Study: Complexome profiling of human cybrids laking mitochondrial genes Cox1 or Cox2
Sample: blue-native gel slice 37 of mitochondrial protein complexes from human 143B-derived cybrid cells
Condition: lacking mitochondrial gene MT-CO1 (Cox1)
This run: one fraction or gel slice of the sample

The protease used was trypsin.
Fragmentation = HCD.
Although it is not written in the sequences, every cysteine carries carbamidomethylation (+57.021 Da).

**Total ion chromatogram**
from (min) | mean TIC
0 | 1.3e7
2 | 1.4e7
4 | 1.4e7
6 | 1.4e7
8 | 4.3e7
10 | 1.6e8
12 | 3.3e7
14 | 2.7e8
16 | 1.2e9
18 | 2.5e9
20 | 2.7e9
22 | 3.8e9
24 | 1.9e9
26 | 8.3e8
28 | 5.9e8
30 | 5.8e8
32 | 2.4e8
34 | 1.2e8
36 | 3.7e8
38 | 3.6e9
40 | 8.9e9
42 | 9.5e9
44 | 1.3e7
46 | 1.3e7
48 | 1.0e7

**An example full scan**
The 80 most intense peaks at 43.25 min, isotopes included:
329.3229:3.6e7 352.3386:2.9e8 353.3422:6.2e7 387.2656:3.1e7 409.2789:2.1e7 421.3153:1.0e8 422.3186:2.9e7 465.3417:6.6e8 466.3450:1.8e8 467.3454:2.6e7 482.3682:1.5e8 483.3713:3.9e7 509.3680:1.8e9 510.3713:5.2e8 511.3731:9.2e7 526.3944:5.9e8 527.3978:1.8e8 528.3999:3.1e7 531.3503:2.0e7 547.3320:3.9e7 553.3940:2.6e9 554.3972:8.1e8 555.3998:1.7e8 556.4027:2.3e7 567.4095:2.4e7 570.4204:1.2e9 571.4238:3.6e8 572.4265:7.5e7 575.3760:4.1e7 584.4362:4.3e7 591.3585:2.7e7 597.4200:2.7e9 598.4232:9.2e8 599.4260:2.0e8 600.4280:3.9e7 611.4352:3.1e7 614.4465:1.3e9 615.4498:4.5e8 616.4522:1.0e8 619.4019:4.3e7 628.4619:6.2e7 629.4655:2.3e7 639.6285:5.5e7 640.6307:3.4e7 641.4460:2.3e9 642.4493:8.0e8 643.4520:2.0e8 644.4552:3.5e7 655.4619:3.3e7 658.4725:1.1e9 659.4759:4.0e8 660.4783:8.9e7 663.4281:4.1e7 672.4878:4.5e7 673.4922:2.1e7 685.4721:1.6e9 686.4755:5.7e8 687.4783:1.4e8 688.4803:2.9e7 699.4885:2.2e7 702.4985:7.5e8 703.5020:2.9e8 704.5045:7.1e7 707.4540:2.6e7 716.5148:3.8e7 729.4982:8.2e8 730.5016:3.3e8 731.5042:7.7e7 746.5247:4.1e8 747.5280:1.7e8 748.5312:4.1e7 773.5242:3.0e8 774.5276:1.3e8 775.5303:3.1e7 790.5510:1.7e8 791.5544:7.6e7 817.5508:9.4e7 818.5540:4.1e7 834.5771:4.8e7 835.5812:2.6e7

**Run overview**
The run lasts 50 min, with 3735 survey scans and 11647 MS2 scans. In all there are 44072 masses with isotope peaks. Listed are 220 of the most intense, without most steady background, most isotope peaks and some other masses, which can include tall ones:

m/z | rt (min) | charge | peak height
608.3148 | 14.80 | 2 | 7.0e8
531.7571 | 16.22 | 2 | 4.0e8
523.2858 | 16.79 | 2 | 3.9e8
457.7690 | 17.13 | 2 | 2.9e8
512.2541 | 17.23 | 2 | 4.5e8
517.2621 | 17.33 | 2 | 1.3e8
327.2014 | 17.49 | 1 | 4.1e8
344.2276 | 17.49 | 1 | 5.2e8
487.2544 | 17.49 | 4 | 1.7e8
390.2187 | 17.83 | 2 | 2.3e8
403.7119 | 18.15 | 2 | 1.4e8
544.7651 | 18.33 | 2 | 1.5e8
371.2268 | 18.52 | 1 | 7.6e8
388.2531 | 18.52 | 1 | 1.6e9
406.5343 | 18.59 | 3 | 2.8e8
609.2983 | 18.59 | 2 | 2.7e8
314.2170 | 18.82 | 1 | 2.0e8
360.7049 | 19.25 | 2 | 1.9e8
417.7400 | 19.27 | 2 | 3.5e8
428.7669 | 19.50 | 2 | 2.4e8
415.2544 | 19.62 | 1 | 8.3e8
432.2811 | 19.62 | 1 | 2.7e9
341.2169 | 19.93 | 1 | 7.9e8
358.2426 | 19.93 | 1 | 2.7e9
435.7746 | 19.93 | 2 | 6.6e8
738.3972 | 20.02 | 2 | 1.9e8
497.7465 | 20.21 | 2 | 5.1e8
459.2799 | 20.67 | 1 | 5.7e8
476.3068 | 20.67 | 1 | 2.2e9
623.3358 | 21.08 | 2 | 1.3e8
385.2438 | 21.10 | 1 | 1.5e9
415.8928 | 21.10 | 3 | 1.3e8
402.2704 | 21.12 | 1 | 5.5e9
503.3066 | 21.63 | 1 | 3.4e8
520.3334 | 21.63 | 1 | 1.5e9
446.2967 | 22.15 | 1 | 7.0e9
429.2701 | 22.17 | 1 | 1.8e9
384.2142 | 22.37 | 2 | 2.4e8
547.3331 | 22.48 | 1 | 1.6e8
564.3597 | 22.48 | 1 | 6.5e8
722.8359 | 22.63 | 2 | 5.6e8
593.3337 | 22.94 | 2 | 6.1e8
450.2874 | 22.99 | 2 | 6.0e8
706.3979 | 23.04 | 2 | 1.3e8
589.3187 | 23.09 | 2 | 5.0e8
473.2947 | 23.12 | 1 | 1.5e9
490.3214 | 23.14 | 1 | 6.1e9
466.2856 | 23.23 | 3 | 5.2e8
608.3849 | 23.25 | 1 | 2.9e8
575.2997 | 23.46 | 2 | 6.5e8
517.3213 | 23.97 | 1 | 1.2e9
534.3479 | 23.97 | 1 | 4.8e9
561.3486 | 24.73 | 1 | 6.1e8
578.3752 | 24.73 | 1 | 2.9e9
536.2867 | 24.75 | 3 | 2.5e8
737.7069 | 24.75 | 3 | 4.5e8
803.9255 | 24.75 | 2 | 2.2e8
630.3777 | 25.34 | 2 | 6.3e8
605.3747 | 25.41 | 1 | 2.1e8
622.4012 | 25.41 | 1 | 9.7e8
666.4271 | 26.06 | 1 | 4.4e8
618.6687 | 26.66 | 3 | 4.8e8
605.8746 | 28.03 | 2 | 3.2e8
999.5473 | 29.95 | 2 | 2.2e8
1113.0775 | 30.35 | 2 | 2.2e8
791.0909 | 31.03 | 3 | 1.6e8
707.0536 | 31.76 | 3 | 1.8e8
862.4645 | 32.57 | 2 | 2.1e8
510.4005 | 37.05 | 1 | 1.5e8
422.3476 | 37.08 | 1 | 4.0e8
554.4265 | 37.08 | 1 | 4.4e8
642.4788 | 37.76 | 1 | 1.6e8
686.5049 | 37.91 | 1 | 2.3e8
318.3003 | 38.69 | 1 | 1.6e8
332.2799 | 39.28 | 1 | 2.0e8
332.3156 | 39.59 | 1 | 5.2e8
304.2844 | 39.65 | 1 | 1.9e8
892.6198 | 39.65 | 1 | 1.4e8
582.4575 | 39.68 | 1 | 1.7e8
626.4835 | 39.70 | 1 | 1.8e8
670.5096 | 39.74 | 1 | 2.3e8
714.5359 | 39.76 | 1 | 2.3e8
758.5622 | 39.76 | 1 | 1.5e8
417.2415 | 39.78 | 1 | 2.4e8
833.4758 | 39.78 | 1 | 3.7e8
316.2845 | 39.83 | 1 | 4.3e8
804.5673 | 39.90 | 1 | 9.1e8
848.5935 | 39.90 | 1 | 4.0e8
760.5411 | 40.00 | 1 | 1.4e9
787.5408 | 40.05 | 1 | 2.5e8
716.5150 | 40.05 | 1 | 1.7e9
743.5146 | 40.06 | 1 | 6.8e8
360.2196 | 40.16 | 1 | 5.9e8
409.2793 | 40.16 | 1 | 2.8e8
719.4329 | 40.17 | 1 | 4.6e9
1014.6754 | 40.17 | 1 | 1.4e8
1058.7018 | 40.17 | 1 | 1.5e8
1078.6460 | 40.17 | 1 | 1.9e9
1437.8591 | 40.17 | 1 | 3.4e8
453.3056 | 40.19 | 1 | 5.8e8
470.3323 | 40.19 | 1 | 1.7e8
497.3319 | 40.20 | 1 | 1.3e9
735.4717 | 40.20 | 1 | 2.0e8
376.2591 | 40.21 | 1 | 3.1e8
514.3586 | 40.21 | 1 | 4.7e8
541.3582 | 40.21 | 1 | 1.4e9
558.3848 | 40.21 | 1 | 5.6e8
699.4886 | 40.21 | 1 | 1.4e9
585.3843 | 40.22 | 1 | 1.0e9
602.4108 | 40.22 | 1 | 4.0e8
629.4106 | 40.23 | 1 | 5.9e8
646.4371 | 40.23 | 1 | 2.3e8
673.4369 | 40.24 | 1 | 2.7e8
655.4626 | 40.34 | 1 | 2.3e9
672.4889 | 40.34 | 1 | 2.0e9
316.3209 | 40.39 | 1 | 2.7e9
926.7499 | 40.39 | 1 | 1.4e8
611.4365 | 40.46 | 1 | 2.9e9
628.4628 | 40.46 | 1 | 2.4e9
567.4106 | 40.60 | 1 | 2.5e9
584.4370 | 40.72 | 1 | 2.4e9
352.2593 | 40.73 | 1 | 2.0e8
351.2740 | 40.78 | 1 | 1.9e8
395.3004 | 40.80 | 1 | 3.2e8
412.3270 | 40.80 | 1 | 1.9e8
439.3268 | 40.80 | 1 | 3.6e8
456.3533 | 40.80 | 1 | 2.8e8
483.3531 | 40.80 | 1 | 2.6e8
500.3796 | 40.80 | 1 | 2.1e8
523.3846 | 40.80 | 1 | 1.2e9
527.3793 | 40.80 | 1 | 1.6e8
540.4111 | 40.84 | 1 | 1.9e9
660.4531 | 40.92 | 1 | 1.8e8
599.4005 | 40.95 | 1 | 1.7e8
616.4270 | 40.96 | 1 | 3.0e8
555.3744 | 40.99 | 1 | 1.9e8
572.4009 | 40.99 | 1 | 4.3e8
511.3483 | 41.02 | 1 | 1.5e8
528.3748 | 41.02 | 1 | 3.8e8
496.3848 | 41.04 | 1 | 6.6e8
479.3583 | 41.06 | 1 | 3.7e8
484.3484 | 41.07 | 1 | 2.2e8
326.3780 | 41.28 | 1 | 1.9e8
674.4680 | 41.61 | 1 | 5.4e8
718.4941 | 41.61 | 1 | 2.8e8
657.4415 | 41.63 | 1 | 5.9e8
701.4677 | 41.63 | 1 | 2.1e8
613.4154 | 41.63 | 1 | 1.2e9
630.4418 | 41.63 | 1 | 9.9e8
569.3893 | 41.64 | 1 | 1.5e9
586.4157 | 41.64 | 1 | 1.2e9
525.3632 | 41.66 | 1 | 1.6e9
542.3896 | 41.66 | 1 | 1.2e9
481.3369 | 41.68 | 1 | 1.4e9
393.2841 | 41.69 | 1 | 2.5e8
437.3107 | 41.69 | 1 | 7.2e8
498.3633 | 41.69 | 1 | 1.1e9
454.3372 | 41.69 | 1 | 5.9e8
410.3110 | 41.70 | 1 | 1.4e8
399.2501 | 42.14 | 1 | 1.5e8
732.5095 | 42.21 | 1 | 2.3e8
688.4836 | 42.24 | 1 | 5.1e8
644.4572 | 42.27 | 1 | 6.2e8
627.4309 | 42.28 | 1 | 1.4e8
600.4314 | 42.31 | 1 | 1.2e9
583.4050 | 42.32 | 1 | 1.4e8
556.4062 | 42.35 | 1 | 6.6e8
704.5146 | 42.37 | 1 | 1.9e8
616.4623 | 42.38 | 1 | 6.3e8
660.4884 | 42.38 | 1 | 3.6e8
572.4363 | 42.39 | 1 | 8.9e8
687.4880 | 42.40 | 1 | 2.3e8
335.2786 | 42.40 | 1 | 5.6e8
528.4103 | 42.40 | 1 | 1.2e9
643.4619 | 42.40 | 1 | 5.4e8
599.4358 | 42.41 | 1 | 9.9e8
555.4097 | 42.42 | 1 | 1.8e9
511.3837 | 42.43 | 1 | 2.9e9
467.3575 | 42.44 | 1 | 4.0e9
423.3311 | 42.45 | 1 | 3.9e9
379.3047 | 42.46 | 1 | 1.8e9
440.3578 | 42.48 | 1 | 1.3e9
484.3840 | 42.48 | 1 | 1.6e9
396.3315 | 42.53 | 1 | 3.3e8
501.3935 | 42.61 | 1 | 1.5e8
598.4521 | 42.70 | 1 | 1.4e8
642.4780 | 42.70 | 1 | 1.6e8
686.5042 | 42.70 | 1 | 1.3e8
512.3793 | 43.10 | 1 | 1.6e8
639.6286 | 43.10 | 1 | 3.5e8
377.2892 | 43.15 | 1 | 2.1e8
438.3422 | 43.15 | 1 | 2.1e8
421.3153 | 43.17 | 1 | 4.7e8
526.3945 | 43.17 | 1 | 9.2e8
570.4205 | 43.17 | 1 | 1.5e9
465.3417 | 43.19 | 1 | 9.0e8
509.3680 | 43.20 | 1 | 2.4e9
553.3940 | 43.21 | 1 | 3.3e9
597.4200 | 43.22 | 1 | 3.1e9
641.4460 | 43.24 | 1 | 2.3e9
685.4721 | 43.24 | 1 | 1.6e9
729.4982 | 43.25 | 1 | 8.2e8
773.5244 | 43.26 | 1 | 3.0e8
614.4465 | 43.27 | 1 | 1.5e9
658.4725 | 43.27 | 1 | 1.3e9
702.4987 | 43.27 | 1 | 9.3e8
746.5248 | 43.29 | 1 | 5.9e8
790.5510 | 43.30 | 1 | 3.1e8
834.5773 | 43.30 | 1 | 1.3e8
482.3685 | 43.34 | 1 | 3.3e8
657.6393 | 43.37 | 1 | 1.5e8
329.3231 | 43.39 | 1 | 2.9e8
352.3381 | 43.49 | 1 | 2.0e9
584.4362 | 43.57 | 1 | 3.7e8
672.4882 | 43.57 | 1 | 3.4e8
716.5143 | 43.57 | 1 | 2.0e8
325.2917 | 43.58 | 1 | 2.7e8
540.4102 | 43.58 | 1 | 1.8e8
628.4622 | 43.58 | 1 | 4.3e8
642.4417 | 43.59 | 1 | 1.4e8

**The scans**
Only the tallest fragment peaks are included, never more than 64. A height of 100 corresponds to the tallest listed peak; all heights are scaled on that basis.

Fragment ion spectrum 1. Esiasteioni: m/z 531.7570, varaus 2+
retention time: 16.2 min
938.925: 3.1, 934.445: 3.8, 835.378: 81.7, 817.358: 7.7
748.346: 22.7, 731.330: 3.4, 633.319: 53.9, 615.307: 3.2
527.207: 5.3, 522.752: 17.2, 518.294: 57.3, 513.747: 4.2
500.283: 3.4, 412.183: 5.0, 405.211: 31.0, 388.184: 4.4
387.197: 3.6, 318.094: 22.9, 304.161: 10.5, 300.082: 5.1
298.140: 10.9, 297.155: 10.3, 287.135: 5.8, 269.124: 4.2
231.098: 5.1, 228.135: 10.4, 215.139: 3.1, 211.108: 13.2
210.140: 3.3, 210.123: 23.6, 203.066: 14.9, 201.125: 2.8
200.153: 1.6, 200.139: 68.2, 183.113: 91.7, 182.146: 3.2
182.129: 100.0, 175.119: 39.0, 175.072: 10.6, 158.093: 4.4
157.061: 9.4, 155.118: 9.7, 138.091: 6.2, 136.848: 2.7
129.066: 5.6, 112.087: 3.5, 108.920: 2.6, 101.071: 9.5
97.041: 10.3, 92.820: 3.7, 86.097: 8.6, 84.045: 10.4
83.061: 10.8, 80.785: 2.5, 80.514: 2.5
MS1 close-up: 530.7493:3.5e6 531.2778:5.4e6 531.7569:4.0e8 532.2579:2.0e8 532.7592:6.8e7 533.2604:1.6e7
Peptide: QVSDDLTER, 99%
Protein: Prohibitin 1 (PHB1, P35232)
Assigned peaks:
- imm. E-H2O, 84.045
- imm. L/I, 86.097
- a1, 101.071
- imm. R-NH3, 112.087
- y1-NH3, 158.093
- SD-CO internal, 175.072
- y1, 175.119
- a2, 200.139
- SD internal, 203.066
- b2-H2O, 210.123
- b2-NH3, 211.108
- LT internal, 215.139
- b2, 228.135
- TE internal, 231.098
- y2-NH3, 287.135
- b3-H2O, 297.155
- b3-NH3, 298.140
- SDD-H2O internal, 300.082
- y2, 304.161
- SDD internal, 318.094
- y3-H2O, 387.197
- y3-NH3, 388.184
- y3, 405.211
- b4-H2O, 412.183
- y4-H2O, 500.283
- y4, 518.294
- prec-H2O²⁺, 522.752
- b5-H2O, 527.207
- y5-H2O, 615.307
- y5, 633.319
- y6, 748.346
- y7, 835.378
- y8, 934.445

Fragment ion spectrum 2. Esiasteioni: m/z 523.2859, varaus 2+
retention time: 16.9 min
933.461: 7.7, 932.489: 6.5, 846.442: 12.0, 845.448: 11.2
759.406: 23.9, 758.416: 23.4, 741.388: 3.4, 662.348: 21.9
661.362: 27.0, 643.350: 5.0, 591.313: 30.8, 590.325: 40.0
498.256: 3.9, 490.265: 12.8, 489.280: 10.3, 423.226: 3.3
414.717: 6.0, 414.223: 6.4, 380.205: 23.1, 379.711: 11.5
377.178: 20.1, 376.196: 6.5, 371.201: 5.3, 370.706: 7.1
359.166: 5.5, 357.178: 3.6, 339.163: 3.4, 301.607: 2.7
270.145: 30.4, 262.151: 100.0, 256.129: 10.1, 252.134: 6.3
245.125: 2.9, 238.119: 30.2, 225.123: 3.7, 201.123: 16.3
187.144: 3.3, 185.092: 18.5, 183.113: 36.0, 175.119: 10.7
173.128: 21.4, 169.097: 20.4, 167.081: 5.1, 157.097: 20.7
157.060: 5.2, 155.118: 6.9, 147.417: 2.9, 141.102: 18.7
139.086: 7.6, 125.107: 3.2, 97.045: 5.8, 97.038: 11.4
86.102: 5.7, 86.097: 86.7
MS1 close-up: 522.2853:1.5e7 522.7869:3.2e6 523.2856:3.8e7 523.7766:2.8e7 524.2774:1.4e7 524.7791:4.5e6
Peptide: LSSPATLNSR, 99%
Protein: Trypsin (P00761, Sus scrofa), a common contaminant
Assigned peaks:
- imm. L/I, 86.097
- PA-CO internal, 141.102
- SP-CO internal, 157.097
- SP-H2O internal, 167.081
- PA internal, 169.097
- a2, 173.128
- y1, 175.119
- b2-H2O, 183.113
- SP internal, 185.092
- b2, 201.123
- SPA-H2O internal, 238.119
- y2-NH3, 245.125
- SPA internal, 256.129
- y2, 262.151
- b3-H2O, 270.145
- SPAT internal, 357.178
- y3-NH3, 359.166
- y7-H2O²⁺, 370.706
- y7-NH3²⁺, 371.201
- y3, 376.196
- y7²⁺, 379.711
- y8-H2O²⁺, 414.223
- y8-NH3²⁺, 414.717
- y8²⁺, 423.226
- y4, 489.280
- y5, 590.325
- y6-H2O, 643.350
- y6, 661.362
- y7-NH3, 741.388
- y7, 758.416
- y8, 845.448
- y9, 932.489

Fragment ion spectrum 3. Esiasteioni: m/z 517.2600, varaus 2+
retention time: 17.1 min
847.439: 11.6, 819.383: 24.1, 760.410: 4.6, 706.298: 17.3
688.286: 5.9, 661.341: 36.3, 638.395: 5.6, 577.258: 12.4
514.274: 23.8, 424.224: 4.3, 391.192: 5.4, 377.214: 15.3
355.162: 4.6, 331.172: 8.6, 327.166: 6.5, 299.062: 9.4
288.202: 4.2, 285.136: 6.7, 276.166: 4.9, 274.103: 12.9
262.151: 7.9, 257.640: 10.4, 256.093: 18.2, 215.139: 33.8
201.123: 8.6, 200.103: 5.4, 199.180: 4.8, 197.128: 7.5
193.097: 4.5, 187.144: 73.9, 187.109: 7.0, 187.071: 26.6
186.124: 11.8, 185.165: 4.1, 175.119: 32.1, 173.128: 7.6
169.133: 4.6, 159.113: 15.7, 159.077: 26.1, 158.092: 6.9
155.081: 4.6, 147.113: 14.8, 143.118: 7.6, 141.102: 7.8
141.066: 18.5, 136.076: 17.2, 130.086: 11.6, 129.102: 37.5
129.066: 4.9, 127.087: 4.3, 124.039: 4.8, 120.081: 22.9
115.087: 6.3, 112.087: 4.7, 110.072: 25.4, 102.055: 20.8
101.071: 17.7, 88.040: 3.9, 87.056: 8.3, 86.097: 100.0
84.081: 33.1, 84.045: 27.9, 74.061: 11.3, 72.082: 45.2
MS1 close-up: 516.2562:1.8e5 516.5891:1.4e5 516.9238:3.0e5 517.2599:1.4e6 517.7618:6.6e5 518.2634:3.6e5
Peptide: TLLEGEESR, 99%
Protein: Keratin, type II cytoskeletal 1 (KRT1, P04264) (or a close relative), a common contaminant
Assigned peaks:
- a1, 74.061
- imm. E-H2O, 84.045
- imm. L/I, 86.097
- imm. E, 102.055
- imm. R-NH3, 112.087
- y1-NH3, 158.092
- y1, 175.119
- a2, 187.144
- b2-H2O, 197.128
- b2, 215.139
- y2, 262.151
- y3, 391.192
- y5, 577.258
- y6-H2O, 688.286
- y6, 706.298
- y7, 819.383

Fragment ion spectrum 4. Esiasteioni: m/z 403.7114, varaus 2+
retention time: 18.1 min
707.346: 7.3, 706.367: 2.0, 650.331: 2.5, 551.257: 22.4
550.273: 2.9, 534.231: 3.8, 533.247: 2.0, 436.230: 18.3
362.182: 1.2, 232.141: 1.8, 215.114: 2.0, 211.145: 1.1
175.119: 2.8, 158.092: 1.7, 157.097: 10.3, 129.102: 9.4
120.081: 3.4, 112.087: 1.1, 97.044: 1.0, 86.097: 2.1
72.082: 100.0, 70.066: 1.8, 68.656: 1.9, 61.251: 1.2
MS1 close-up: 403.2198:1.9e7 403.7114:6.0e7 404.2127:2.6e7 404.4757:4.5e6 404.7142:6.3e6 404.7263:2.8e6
Peptide: VGVN[Deamidated]GFGR, 99%
Protein: Glyceraldehyde-3-phosphate dehydrogenase (GAPDH, P04406)
Assigned peaks:
- imm. V, 72.082
- imm. R-NH3, 112.087
- imm. F, 120.081
- a2, 129.102
- b2, 157.097
- y1-NH3, 158.092
- y1, 175.119
- y2-NH3, 215.114
- y2, 232.141
- y3-NH3, 362.182
- y4, 436.230
- y5-NH3, 534.231
- y5, 551.257
- y6, 650.331
- y7, 707.346

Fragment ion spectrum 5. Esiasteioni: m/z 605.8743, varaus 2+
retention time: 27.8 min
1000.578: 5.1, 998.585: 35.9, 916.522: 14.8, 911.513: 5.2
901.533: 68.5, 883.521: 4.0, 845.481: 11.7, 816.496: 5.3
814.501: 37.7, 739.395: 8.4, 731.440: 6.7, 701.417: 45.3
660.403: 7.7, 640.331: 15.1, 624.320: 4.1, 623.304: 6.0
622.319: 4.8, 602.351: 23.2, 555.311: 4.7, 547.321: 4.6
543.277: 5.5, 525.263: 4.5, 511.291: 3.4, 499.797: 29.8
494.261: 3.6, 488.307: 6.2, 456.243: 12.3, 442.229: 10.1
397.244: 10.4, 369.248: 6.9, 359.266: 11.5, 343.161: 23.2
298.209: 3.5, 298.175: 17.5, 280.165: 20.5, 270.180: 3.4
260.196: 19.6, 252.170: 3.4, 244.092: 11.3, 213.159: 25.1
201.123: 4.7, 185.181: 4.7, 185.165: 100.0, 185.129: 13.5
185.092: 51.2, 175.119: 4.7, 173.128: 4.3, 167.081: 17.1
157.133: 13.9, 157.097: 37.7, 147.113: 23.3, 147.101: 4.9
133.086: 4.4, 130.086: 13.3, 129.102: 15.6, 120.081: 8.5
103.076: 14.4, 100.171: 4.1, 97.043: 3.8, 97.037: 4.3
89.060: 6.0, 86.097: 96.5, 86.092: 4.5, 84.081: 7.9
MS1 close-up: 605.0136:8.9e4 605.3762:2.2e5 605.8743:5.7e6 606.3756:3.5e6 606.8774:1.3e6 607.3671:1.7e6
Peptide: VLPSIVNEVLK, 99%
Protein: Prohibitin-2 (PHB2, Q99623)
Assigned peaks:
- imm. K-NH3, 84.081
- imm. L/I, 86.097
- y1-H2O, 129.102
- y1-NH3, 130.086
- y1, 147.113
- PS-CO internal, 157.097
- PS-H2O internal, 167.081
- SI-CO internal, 173.128
- PS internal, 185.092
- a2, 185.165
- SI internal, 201.123
- b2, 213.159
- NE internal, 244.092
- y2, 260.196
- LPS-H2O internal, 280.165
- LPS internal, 298.175
- VNE internal, 343.161
- y3, 359.266
- a4, 369.248
- b4, 397.244
- VNEV internal, 442.229
- IVNE internal, 456.243
- y4, 488.307
- y9²⁺, 499.797
- y5, 602.351
- PSIVNE internal, 640.331
- y6, 701.417
- y7, 814.501
- y8-H2O, 883.521
- y8, 901.533
- y9, 998.585

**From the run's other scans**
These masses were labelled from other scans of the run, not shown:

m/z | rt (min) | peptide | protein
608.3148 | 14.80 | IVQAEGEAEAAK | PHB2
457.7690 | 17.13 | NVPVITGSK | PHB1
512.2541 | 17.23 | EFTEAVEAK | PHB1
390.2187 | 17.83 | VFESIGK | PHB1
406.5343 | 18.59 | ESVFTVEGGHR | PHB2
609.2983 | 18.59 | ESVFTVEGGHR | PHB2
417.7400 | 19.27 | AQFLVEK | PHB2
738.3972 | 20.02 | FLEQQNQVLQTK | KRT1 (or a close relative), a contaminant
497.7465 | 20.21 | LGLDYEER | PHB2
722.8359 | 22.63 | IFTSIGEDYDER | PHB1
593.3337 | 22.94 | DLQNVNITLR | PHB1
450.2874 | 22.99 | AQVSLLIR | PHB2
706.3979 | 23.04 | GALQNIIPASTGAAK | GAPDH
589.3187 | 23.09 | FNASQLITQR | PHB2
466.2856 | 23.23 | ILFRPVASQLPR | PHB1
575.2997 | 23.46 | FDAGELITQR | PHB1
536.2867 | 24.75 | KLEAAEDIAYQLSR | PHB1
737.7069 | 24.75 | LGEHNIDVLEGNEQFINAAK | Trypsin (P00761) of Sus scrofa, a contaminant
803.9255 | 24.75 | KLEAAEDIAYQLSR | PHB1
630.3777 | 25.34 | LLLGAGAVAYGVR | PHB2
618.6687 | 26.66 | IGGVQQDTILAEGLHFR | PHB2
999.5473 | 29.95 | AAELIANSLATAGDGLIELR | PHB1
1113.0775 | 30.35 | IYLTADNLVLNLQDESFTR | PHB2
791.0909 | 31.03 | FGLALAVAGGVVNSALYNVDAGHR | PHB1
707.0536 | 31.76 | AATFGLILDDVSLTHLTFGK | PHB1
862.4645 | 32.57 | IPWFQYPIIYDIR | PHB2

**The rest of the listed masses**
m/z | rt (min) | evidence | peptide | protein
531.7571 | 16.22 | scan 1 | QVSDDLTER | PHB1
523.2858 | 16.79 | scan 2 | LSSPATLNSR | Trypsin (P00761) of Sus scrofa, a contaminant
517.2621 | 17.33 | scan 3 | TLLEGEESR | KRT1 (or a close relative), a contaminant
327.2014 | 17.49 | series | probably a PEG-type polymer or detergent, one of a series with steps of C2H4O | -
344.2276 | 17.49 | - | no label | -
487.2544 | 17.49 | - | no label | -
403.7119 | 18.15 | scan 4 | VGVN[Deamidated]GFGR | GAPDH
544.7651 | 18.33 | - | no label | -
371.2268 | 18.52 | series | probably a PEG-type polymer or detergent, one of a series with steps of C2H4O | -
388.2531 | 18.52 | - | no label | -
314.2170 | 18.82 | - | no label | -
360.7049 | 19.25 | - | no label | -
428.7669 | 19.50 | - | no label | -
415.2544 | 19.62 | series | probably a PEG-type polymer or detergent, one of a series with steps of C2H4O | -
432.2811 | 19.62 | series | probably a PEG-type polymer or detergent, one of a series with steps of C2H4O | -
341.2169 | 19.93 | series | probably a PEG-type polymer or detergent, one of a series with steps of C2H4O | -
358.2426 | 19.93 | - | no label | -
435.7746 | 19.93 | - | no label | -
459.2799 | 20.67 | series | probably a PEG-type polymer or detergent, one of a series with steps of C2H4O | -
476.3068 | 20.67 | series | probably a PEG-type polymer or detergent, one of a series with steps of C2H4O | -
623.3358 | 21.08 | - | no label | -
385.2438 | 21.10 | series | probably a PEG-type polymer or detergent, one of a series with steps of C2H4O | -
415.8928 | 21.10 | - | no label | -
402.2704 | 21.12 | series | probably a PEG-type polymer or detergent, one of a series with steps of C2H4O | -
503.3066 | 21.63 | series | probably a PEG-type polymer or detergent, one of a series with steps of C2H4O | -
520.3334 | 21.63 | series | probably a PEG-type polymer or detergent, one of a series with steps of C2H4O | -
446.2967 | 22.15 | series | probably a PEG-type polymer or detergent, one of a series with steps of C2H4O | -
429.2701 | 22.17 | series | probably a PEG-type polymer or detergent, one of a series with steps of C2H4O | -
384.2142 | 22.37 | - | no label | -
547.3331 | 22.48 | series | probably a PEG-type polymer or detergent, one of a series with steps of C2H4O | -
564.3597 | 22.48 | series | probably a PEG-type polymer or detergent, one of a series with steps of C2H4O | -
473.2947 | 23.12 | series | probably a PEG-type polymer or detergent, one of a series with steps of C2H4O | -
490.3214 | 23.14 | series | probably a PEG-type polymer or detergent, one of a series with steps of C2H4O | -
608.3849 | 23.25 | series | probably a PEG-type polymer or detergent, one of a series with steps of C2H4O | -
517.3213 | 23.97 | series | probably a PEG-type polymer or detergent, one of a series with steps of C2H4O | -
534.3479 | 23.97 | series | probably a PEG-type polymer or detergent, one of a series with steps of C2H4O | -
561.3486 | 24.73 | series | probably a PEG-type polymer or detergent, one of a series with steps of C2H4O | -
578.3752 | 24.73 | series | probably a PEG-type polymer or detergent, one of a series with steps of C2H4O | -
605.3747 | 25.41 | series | probably a PEG-type polymer or detergent, one of a series with steps of C2H4O | -
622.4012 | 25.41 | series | probably a PEG-type polymer or detergent, one of a series with steps of C2H4O | -
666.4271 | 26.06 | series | probably a PEG-type polymer or detergent, one of a series with steps of C2H4O | -
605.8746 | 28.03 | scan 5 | VLPSIVNEVLK | PHB2
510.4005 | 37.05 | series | probably a PEG-type polymer or detergent, one of a series with steps of C2H4O | -
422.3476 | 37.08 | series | probably a PEG-type polymer or detergent, one of a series with steps of C2H4O | -
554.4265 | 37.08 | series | probably a PEG-type polymer or detergent, one of a series with steps of C2H4O | -
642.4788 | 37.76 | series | probably a PEG-type polymer or detergent, one of a series with steps of C2H4O | -
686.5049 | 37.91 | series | probably a PEG-type polymer or detergent, one of a series with steps of C2H4O | -
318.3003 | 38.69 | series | probably a PEG-type polymer or detergent, one of a series with steps of C2H4O | -
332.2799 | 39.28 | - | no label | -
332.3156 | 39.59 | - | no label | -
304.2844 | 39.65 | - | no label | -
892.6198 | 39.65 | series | probably a PEG-type polymer or detergent, one of a series with steps of C2H4O | -
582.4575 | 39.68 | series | probably a PEG-type polymer or detergent, one of a series with steps of C2H4O | -
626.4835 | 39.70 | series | probably a PEG-type polymer or detergent, one of a series with steps of C2H4O | -
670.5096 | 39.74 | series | probably a PEG-type polymer or detergent, one of a series with steps of C2H4O | -
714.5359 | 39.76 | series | probably a PEG-type polymer or detergent, one of a series with steps of C2H4O | -
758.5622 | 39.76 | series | probably a PEG-type polymer or detergent, one of a series with steps of C2H4O | -
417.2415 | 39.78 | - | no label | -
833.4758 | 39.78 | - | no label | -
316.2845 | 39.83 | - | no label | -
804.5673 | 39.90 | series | probably a PEG-type polymer or detergent, one of a series with steps of C2H4O | -
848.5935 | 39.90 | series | probably a PEG-type polymer or detergent, one of a series with steps of C2H4O | -
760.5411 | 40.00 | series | probably a PEG-type polymer or detergent, one of a series with steps of C2H4O | -
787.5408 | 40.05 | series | probably a PEG-type polymer or detergent, one of a series with steps of C2H4O | -
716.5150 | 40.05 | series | probably a PEG-type polymer or detergent, one of a series with steps of C2H4O | -
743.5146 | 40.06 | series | probably a PEG-type polymer or detergent, one of a series with steps of C2H4O | -
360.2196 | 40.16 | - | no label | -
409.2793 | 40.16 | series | probably a PEG-type polymer or detergent, one of a series with steps of C2H4O | -
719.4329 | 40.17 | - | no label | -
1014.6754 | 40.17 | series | probably a PEG-type polymer or detergent, one of a series with steps of C2H4O | -
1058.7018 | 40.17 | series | probably a PEG-type polymer or detergent, one of a series with steps of C2H4O | -
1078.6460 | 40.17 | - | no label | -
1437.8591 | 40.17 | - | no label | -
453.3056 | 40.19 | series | probably a PEG-type polymer or detergent, one of a series with steps of C2H4O | -
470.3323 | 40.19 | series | probably a PEG-type polymer or detergent, one of a series with steps of C2H4O | -
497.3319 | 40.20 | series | probably a PEG-type polymer or detergent, one of a series with steps of C2H4O | -
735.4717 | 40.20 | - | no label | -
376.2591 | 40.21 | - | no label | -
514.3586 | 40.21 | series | probably a PEG-type polymer or detergent, one of a series with steps of C2H4O | -
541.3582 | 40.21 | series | probably a PEG-type polymer or detergent, one of a series with steps of C2H4O | -
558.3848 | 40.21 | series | probably a PEG-type polymer or detergent, one of a series with steps of C2H4O | -
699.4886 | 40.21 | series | probably a PEG-type polymer or detergent, one of a series with steps of C2H4O | -
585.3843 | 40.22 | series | probably a PEG-type polymer or detergent, one of a series with steps of C2H4O | -
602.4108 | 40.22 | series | probably a PEG-type polymer or detergent, one of a series with steps of C2H4O | -
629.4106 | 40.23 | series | probably a PEG-type polymer or detergent, one of a series with steps of C2H4O | -
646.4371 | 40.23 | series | probably a PEG-type polymer or detergent, one of a series with steps of C2H4O | -
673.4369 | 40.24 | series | probably a PEG-type polymer or detergent, one of a series with steps of C2H4O | -
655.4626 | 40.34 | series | probably a PEG-type polymer or detergent, one of a series with steps of C2H4O | -
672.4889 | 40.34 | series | probably a PEG-type polymer or detergent, one of a series with steps of C2H4O | -
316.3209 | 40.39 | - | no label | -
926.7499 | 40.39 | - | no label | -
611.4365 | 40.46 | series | probably a PEG-type polymer or detergent, one of a series with steps of C2H4O | -
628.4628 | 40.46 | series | probably a PEG-type polymer or detergent, one of a series with steps of C2H4O | -
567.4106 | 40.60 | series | probably a PEG-type polymer or detergent, one of a series with steps of C2H4O | -
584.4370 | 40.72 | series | probably a PEG-type polymer or detergent, one of a series with steps of C2H4O | -
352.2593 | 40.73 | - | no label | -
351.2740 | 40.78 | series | probably a PEG-type polymer or detergent, one of a series with steps of C2H4O | -
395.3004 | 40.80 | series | probably a PEG-type polymer or detergent, one of a series with steps of C2H4O | -
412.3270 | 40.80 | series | probably a PEG-type polymer or detergent, one of a series with steps of C2H4O | -
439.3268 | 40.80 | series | probably a PEG-type polymer or detergent, one of a series with steps of C2H4O | -
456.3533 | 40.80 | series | probably a PEG-type polymer or detergent, one of a series with steps of C2H4O | -
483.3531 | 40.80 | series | probably a PEG-type polymer or detergent, one of a series with steps of C2H4O | -
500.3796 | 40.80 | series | probably a PEG-type polymer or detergent, one of a series with steps of C2H4O | -
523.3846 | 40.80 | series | probably a PEG-type polymer or detergent, one of a series with steps of C2H4O | -
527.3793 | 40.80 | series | probably a PEG-type polymer or detergent, one of a series with steps of C2H4O | -
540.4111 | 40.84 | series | probably a PEG-type polymer or detergent, one of a series with steps of C2H4O | -
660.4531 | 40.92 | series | probably a PEG-type polymer or detergent, one of a series with steps of C2H4O | -
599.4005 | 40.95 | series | probably a PEG-type polymer or detergent, one of a series with steps of C2H4O | -
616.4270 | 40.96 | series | probably a PEG-type polymer or detergent, one of a series with steps of C2H4O | -
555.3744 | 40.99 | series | probably a PEG-type polymer or detergent, one of a series with steps of C2H4O | -
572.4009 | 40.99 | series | probably a PEG-type polymer or detergent, one of a series with steps of C2H4O | -
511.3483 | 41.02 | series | probably a PEG-type polymer or detergent, one of a series with steps of C2H4O | -
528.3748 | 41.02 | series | probably a PEG-type polymer or detergent, one of a series with steps of C2H4O | -
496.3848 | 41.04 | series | probably a PEG-type polymer or detergent, one of a series with steps of C2H4O | -
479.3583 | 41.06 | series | probably a PEG-type polymer or detergent, one of a series with steps of C2H4O | -
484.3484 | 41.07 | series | probably a PEG-type polymer or detergent, one of a series with steps of C2H4O | -
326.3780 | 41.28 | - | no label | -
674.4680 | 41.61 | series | probably a PEG-type polymer or detergent, one of a series with steps of C2H4O | -
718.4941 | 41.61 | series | probably a PEG-type polymer or detergent, one of a series with steps of C2H4O | -
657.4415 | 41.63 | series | probably a PEG-type polymer or detergent, one of a series with steps of C2H4O | -
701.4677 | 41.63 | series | probably a PEG-type polymer or detergent, one of a series with steps of C2H4O | -
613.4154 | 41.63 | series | probably a PEG-type polymer or detergent, one of a series with steps of C2H4O | -
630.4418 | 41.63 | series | probably a PEG-type polymer or detergent, one of a series with steps of C2H4O | -
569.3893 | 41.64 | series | probably a PEG-type polymer or detergent, one of a series with steps of C2H4O | -
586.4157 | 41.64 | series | probably a PEG-type polymer or detergent, one of a series with steps of C2H4O | -
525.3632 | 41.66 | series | probably a PEG-type polymer or detergent, one of a series with steps of C2H4O | -
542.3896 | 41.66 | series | probably a PEG-type polymer or detergent, one of a series with steps of C2H4O | -
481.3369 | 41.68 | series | probably a PEG-type polymer or detergent, one of a series with steps of C2H4O | -
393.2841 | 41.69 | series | probably a PEG-type polymer or detergent, one of a series with steps of C2H4O | -
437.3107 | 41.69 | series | probably a PEG-type polymer or detergent, one of a series with steps of C2H4O | -
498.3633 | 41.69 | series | probably a PEG-type polymer or detergent, one of a series with steps of C2H4O | -
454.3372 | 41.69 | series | probably a PEG-type polymer or detergent, one of a series with steps of C2H4O | -
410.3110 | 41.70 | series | probably a PEG-type polymer or detergent, one of a series with steps of C2H4O | -
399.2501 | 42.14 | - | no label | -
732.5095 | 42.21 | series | probably a PEG-type polymer or detergent, one of a series with steps of C2H4O | -
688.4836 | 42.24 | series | probably a PEG-type polymer or detergent, one of a series with steps of C2H4O | -
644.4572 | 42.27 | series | probably a PEG-type polymer or detergent, one of a series with steps of C2H4O | -
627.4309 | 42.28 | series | probably a PEG-type polymer or detergent, one of a series with steps of C2H4O | -
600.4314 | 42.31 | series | probably a PEG-type polymer or detergent, one of a series with steps of C2H4O | -
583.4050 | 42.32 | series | probably a PEG-type polymer or detergent, one of a series with steps of C2H4O | -
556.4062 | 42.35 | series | probably a PEG-type polymer or detergent, one of a series with steps of C2H4O | -
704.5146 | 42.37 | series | probably a PEG-type polymer or detergent, one of a series with steps of C2H4O | -
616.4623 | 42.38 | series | probably a PEG-type polymer or detergent, one of a series with steps of C2H4O | -
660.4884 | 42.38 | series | probably a PEG-type polymer or detergent, one of a series with steps of C2H4O | -
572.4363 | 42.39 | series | probably a PEG-type polymer or detergent, one of a series with steps of C2H4O | -
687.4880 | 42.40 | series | probably a PEG-type polymer or detergent, one of a series with steps of C2H4O | -
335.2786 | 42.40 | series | probably a PEG-type polymer or detergent, one of a series with steps of C2H4O | -
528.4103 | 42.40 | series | probably a PEG-type polymer or detergent, one of a series with steps of C2H4O | -
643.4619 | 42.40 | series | probably a PEG-type polymer or detergent, one of a series with steps of C2H4O | -
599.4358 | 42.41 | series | probably a PEG-type polymer or detergent, one of a series with steps of C2H4O | -
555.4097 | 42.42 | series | probably a PEG-type polymer or detergent, one of a series with steps of C2H4O | -
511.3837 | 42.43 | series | probably a PEG-type polymer or detergent, one of a series with steps of C2H4O | -
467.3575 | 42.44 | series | probably a PEG-type polymer or detergent, one of a series with steps of C2H4O | -
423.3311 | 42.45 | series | probably a PEG-type polymer or detergent, one of a series with steps of C2H4O | -
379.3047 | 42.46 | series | probably a PEG-type polymer or detergent, one of a series with steps of C2H4O | -
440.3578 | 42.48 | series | probably a PEG-type polymer or detergent, one of a series with steps of C2H4O | -
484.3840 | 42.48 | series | probably a PEG-type polymer or detergent, one of a series with steps of C2H4O | -
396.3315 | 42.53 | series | probably a PEG-type polymer or detergent, one of a series with steps of C2H4O | -
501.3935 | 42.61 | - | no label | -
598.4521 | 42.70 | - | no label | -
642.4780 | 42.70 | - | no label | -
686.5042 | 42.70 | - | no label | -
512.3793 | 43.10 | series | probably a PEG-type polymer or detergent, one of a series with steps of C2H4O | -
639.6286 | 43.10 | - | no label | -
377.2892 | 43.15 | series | probably a PEG-type polymer or detergent, one of a series with steps of C2H4O | -
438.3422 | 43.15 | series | probably a PEG-type polymer or detergent, one of a series with steps of C2H4O | -
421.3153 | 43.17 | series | probably a PEG-type polymer or detergent, one of a series with steps of C2H4O | -
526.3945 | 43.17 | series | probably a PEG-type polymer or detergent, one of a series with steps of C2H4O | -
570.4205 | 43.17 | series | probably a PEG-type polymer or detergent, one of a series with steps of C2H4O | -
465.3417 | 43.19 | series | probably a PEG-type polymer or detergent, one of a series with steps of C2H4O | -
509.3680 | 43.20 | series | probably a PEG-type polymer or detergent, one of a series with steps of C2H4O | -
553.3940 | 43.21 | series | probably a PEG-type polymer or detergent, one of a series with steps of C2H4O | -
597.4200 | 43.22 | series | probably a PEG-type polymer or detergent, one of a series with steps of C2H4O | -
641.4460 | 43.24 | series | probably a PEG-type polymer or detergent, one of a series with steps of C2H4O | -
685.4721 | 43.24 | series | probably a PEG-type polymer or detergent, one of a series with steps of C2H4O | -
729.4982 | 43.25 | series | probably a PEG-type polymer or detergent, one of a series with steps of C2H4O | -
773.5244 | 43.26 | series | probably a PEG-type polymer or detergent, one of a series with steps of C2H4O | -
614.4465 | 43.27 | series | probably a PEG-type polymer or detergent, one of a series with steps of C2H4O | -
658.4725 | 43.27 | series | probably a PEG-type polymer or detergent, one of a series with steps of C2H4O | -
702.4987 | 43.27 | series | probably a PEG-type polymer or detergent, one of a series with steps of C2H4O | -
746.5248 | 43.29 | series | probably a PEG-type polymer or detergent, one of a series with steps of C2H4O | -
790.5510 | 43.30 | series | probably a PEG-type polymer or detergent, one of a series with steps of C2H4O | -
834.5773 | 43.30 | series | probably a PEG-type polymer or detergent, one of a series with steps of C2H4O | -
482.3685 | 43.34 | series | probably a PEG-type polymer or detergent, one of a series with steps of C2H4O | -
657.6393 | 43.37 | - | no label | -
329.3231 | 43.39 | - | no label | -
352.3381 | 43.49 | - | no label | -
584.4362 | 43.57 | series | probably a PEG-type polymer or detergent, one of a series with steps of C2H4O | -
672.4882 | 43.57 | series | probably a PEG-type polymer or detergent, one of a series with steps of C2H4O | -
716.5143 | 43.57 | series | probably a PEG-type polymer or detergent, one of a series with steps of C2H4O | -
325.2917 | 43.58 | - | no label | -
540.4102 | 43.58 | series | probably a PEG-type polymer or detergent, one of a series with steps of C2H4O | -
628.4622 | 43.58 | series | probably a PEG-type polymer or detergent, one of a series with steps of C2H4O | -
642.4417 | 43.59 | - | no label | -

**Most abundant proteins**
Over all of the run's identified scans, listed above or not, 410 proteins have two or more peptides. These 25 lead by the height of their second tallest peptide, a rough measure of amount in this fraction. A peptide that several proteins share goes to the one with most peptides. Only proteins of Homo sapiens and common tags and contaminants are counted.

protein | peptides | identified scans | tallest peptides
Prohibitin-2 (PHB2, Q99623) | 34 | 91 | 7.0e8 6.3e8 6.0e8
Prohibitin 1 (PHB1, P35232) | 34 | 100 | 6.5e8 6.1e8 5.6e8
Trypsin (P00761, Sus scrofa), a common contaminant | 7 | 25 | 6.1e8 4.5e8 3.9e8
Keratin, type I cytoskeletal 10 (KRT10, P13645), a common contaminant | 32 | 59 | 1.5e8 1.5e8 1.4e8
Keratin, type II cytoskeletal 1 (KRT1, P04264), a common contaminant | 31 | 55 | 1.9e8 1.3e8 7.8e7
Glyceraldehyde-3-phosphate dehydrogenase (GAPDH, P04406) | 17 | 33 | 1.4e8 1.3e8 6.0e7
Calnexin (CANX, P27824) | 33 | 59 | 9.3e7 8.1e7 6.7e7
Keratin, type II cytoskeletal 2 epidermal (KRT2, P35908), a common contaminant | 27 | 34 | 8.1e7 5.4e7 5.0e7
Dolichyl-diphosphooligosaccharide--protein glycosyltransferase 48 kDa subunit (DDOST, P39656) | 15 | 20 | 5.2e7 4.9e7 4.7e7
Dolichyl-diphosphooligosaccharide--protein glycosyltransferase subunit 1 (RPN1, P04843) | 34 | 54 | 5.0e7 4.6e7 4.2e7
MICOS complex subunit MIC60 (IMMT, Q16891) | 33 | 45 | 4.9e7 4.3e7 3.6e7
Serine hydroxymethyltransferase, mitochondrial (SHMT2, P34897) | 21 | 27 | 7.1e7 4.3e7 4.1e7
Non-selective voltage-gated ion channel VDAC2 (VDAC2, P45880) | 9 | 12 | 4.4e7 4.3e7 3.6e7
Dolichyl-diphosphooligosaccharide--protein glycosyltransferase subunit DAD1 (DAD1, P61803) | 3 | 6 | 4.6e7 4.3e7 3.7e7
Annexin A2 (ANXA2, P07355) | 21 | 32 | 4.7e7 3.7e7 2.5e7
T-complex protein 1 subunit theta (CCT8, P50990) | 21 | 23 | 3.8e7 3.7e7 2.6e7
Endoplasmic reticulum chaperone BiP (HSPA5, P11021) | 28 | 46 | 7.1e7 3.5e7 2.9e7
Triosephosphate isomerase (TPI1, P60174) | 13 | 16 | 6.4e7 3.5e7 1.5e7
Filamin-A (FLNA, P21333) | 81 | 120 | 3.4e7 3.4e7 3.0e7
Dolichyl-diphosphooligosaccharide--protein glycosyltransferase subunit 2 (RPN2, P04844) | 30 | 42 | 3.5e7 3.4e7 3.2e7
Heat shock cognate 71 kDa protein (HSPA8, P11142) | 23 | 30 | 3.8e7 3.3e7 2.9e7
MICOS complex subunit MIC19 (CHCHD3, Q9NX63) | 12 | 15 | 5.0e7 3.1e7 2.0e7
Myosin-9 (MYH9, P35579) | 82 | 123 | 3.2e7 2.9e7 2.8e7
Kinectin (KTN1, Q86UP2) | 60 | 77 | 3.0e7 2.8e7 2.7e7
T-complex protein 1 subunit gamma (CCT3, P49368) | 16 | 21 | 3.0e7 2.7e7 2.4e7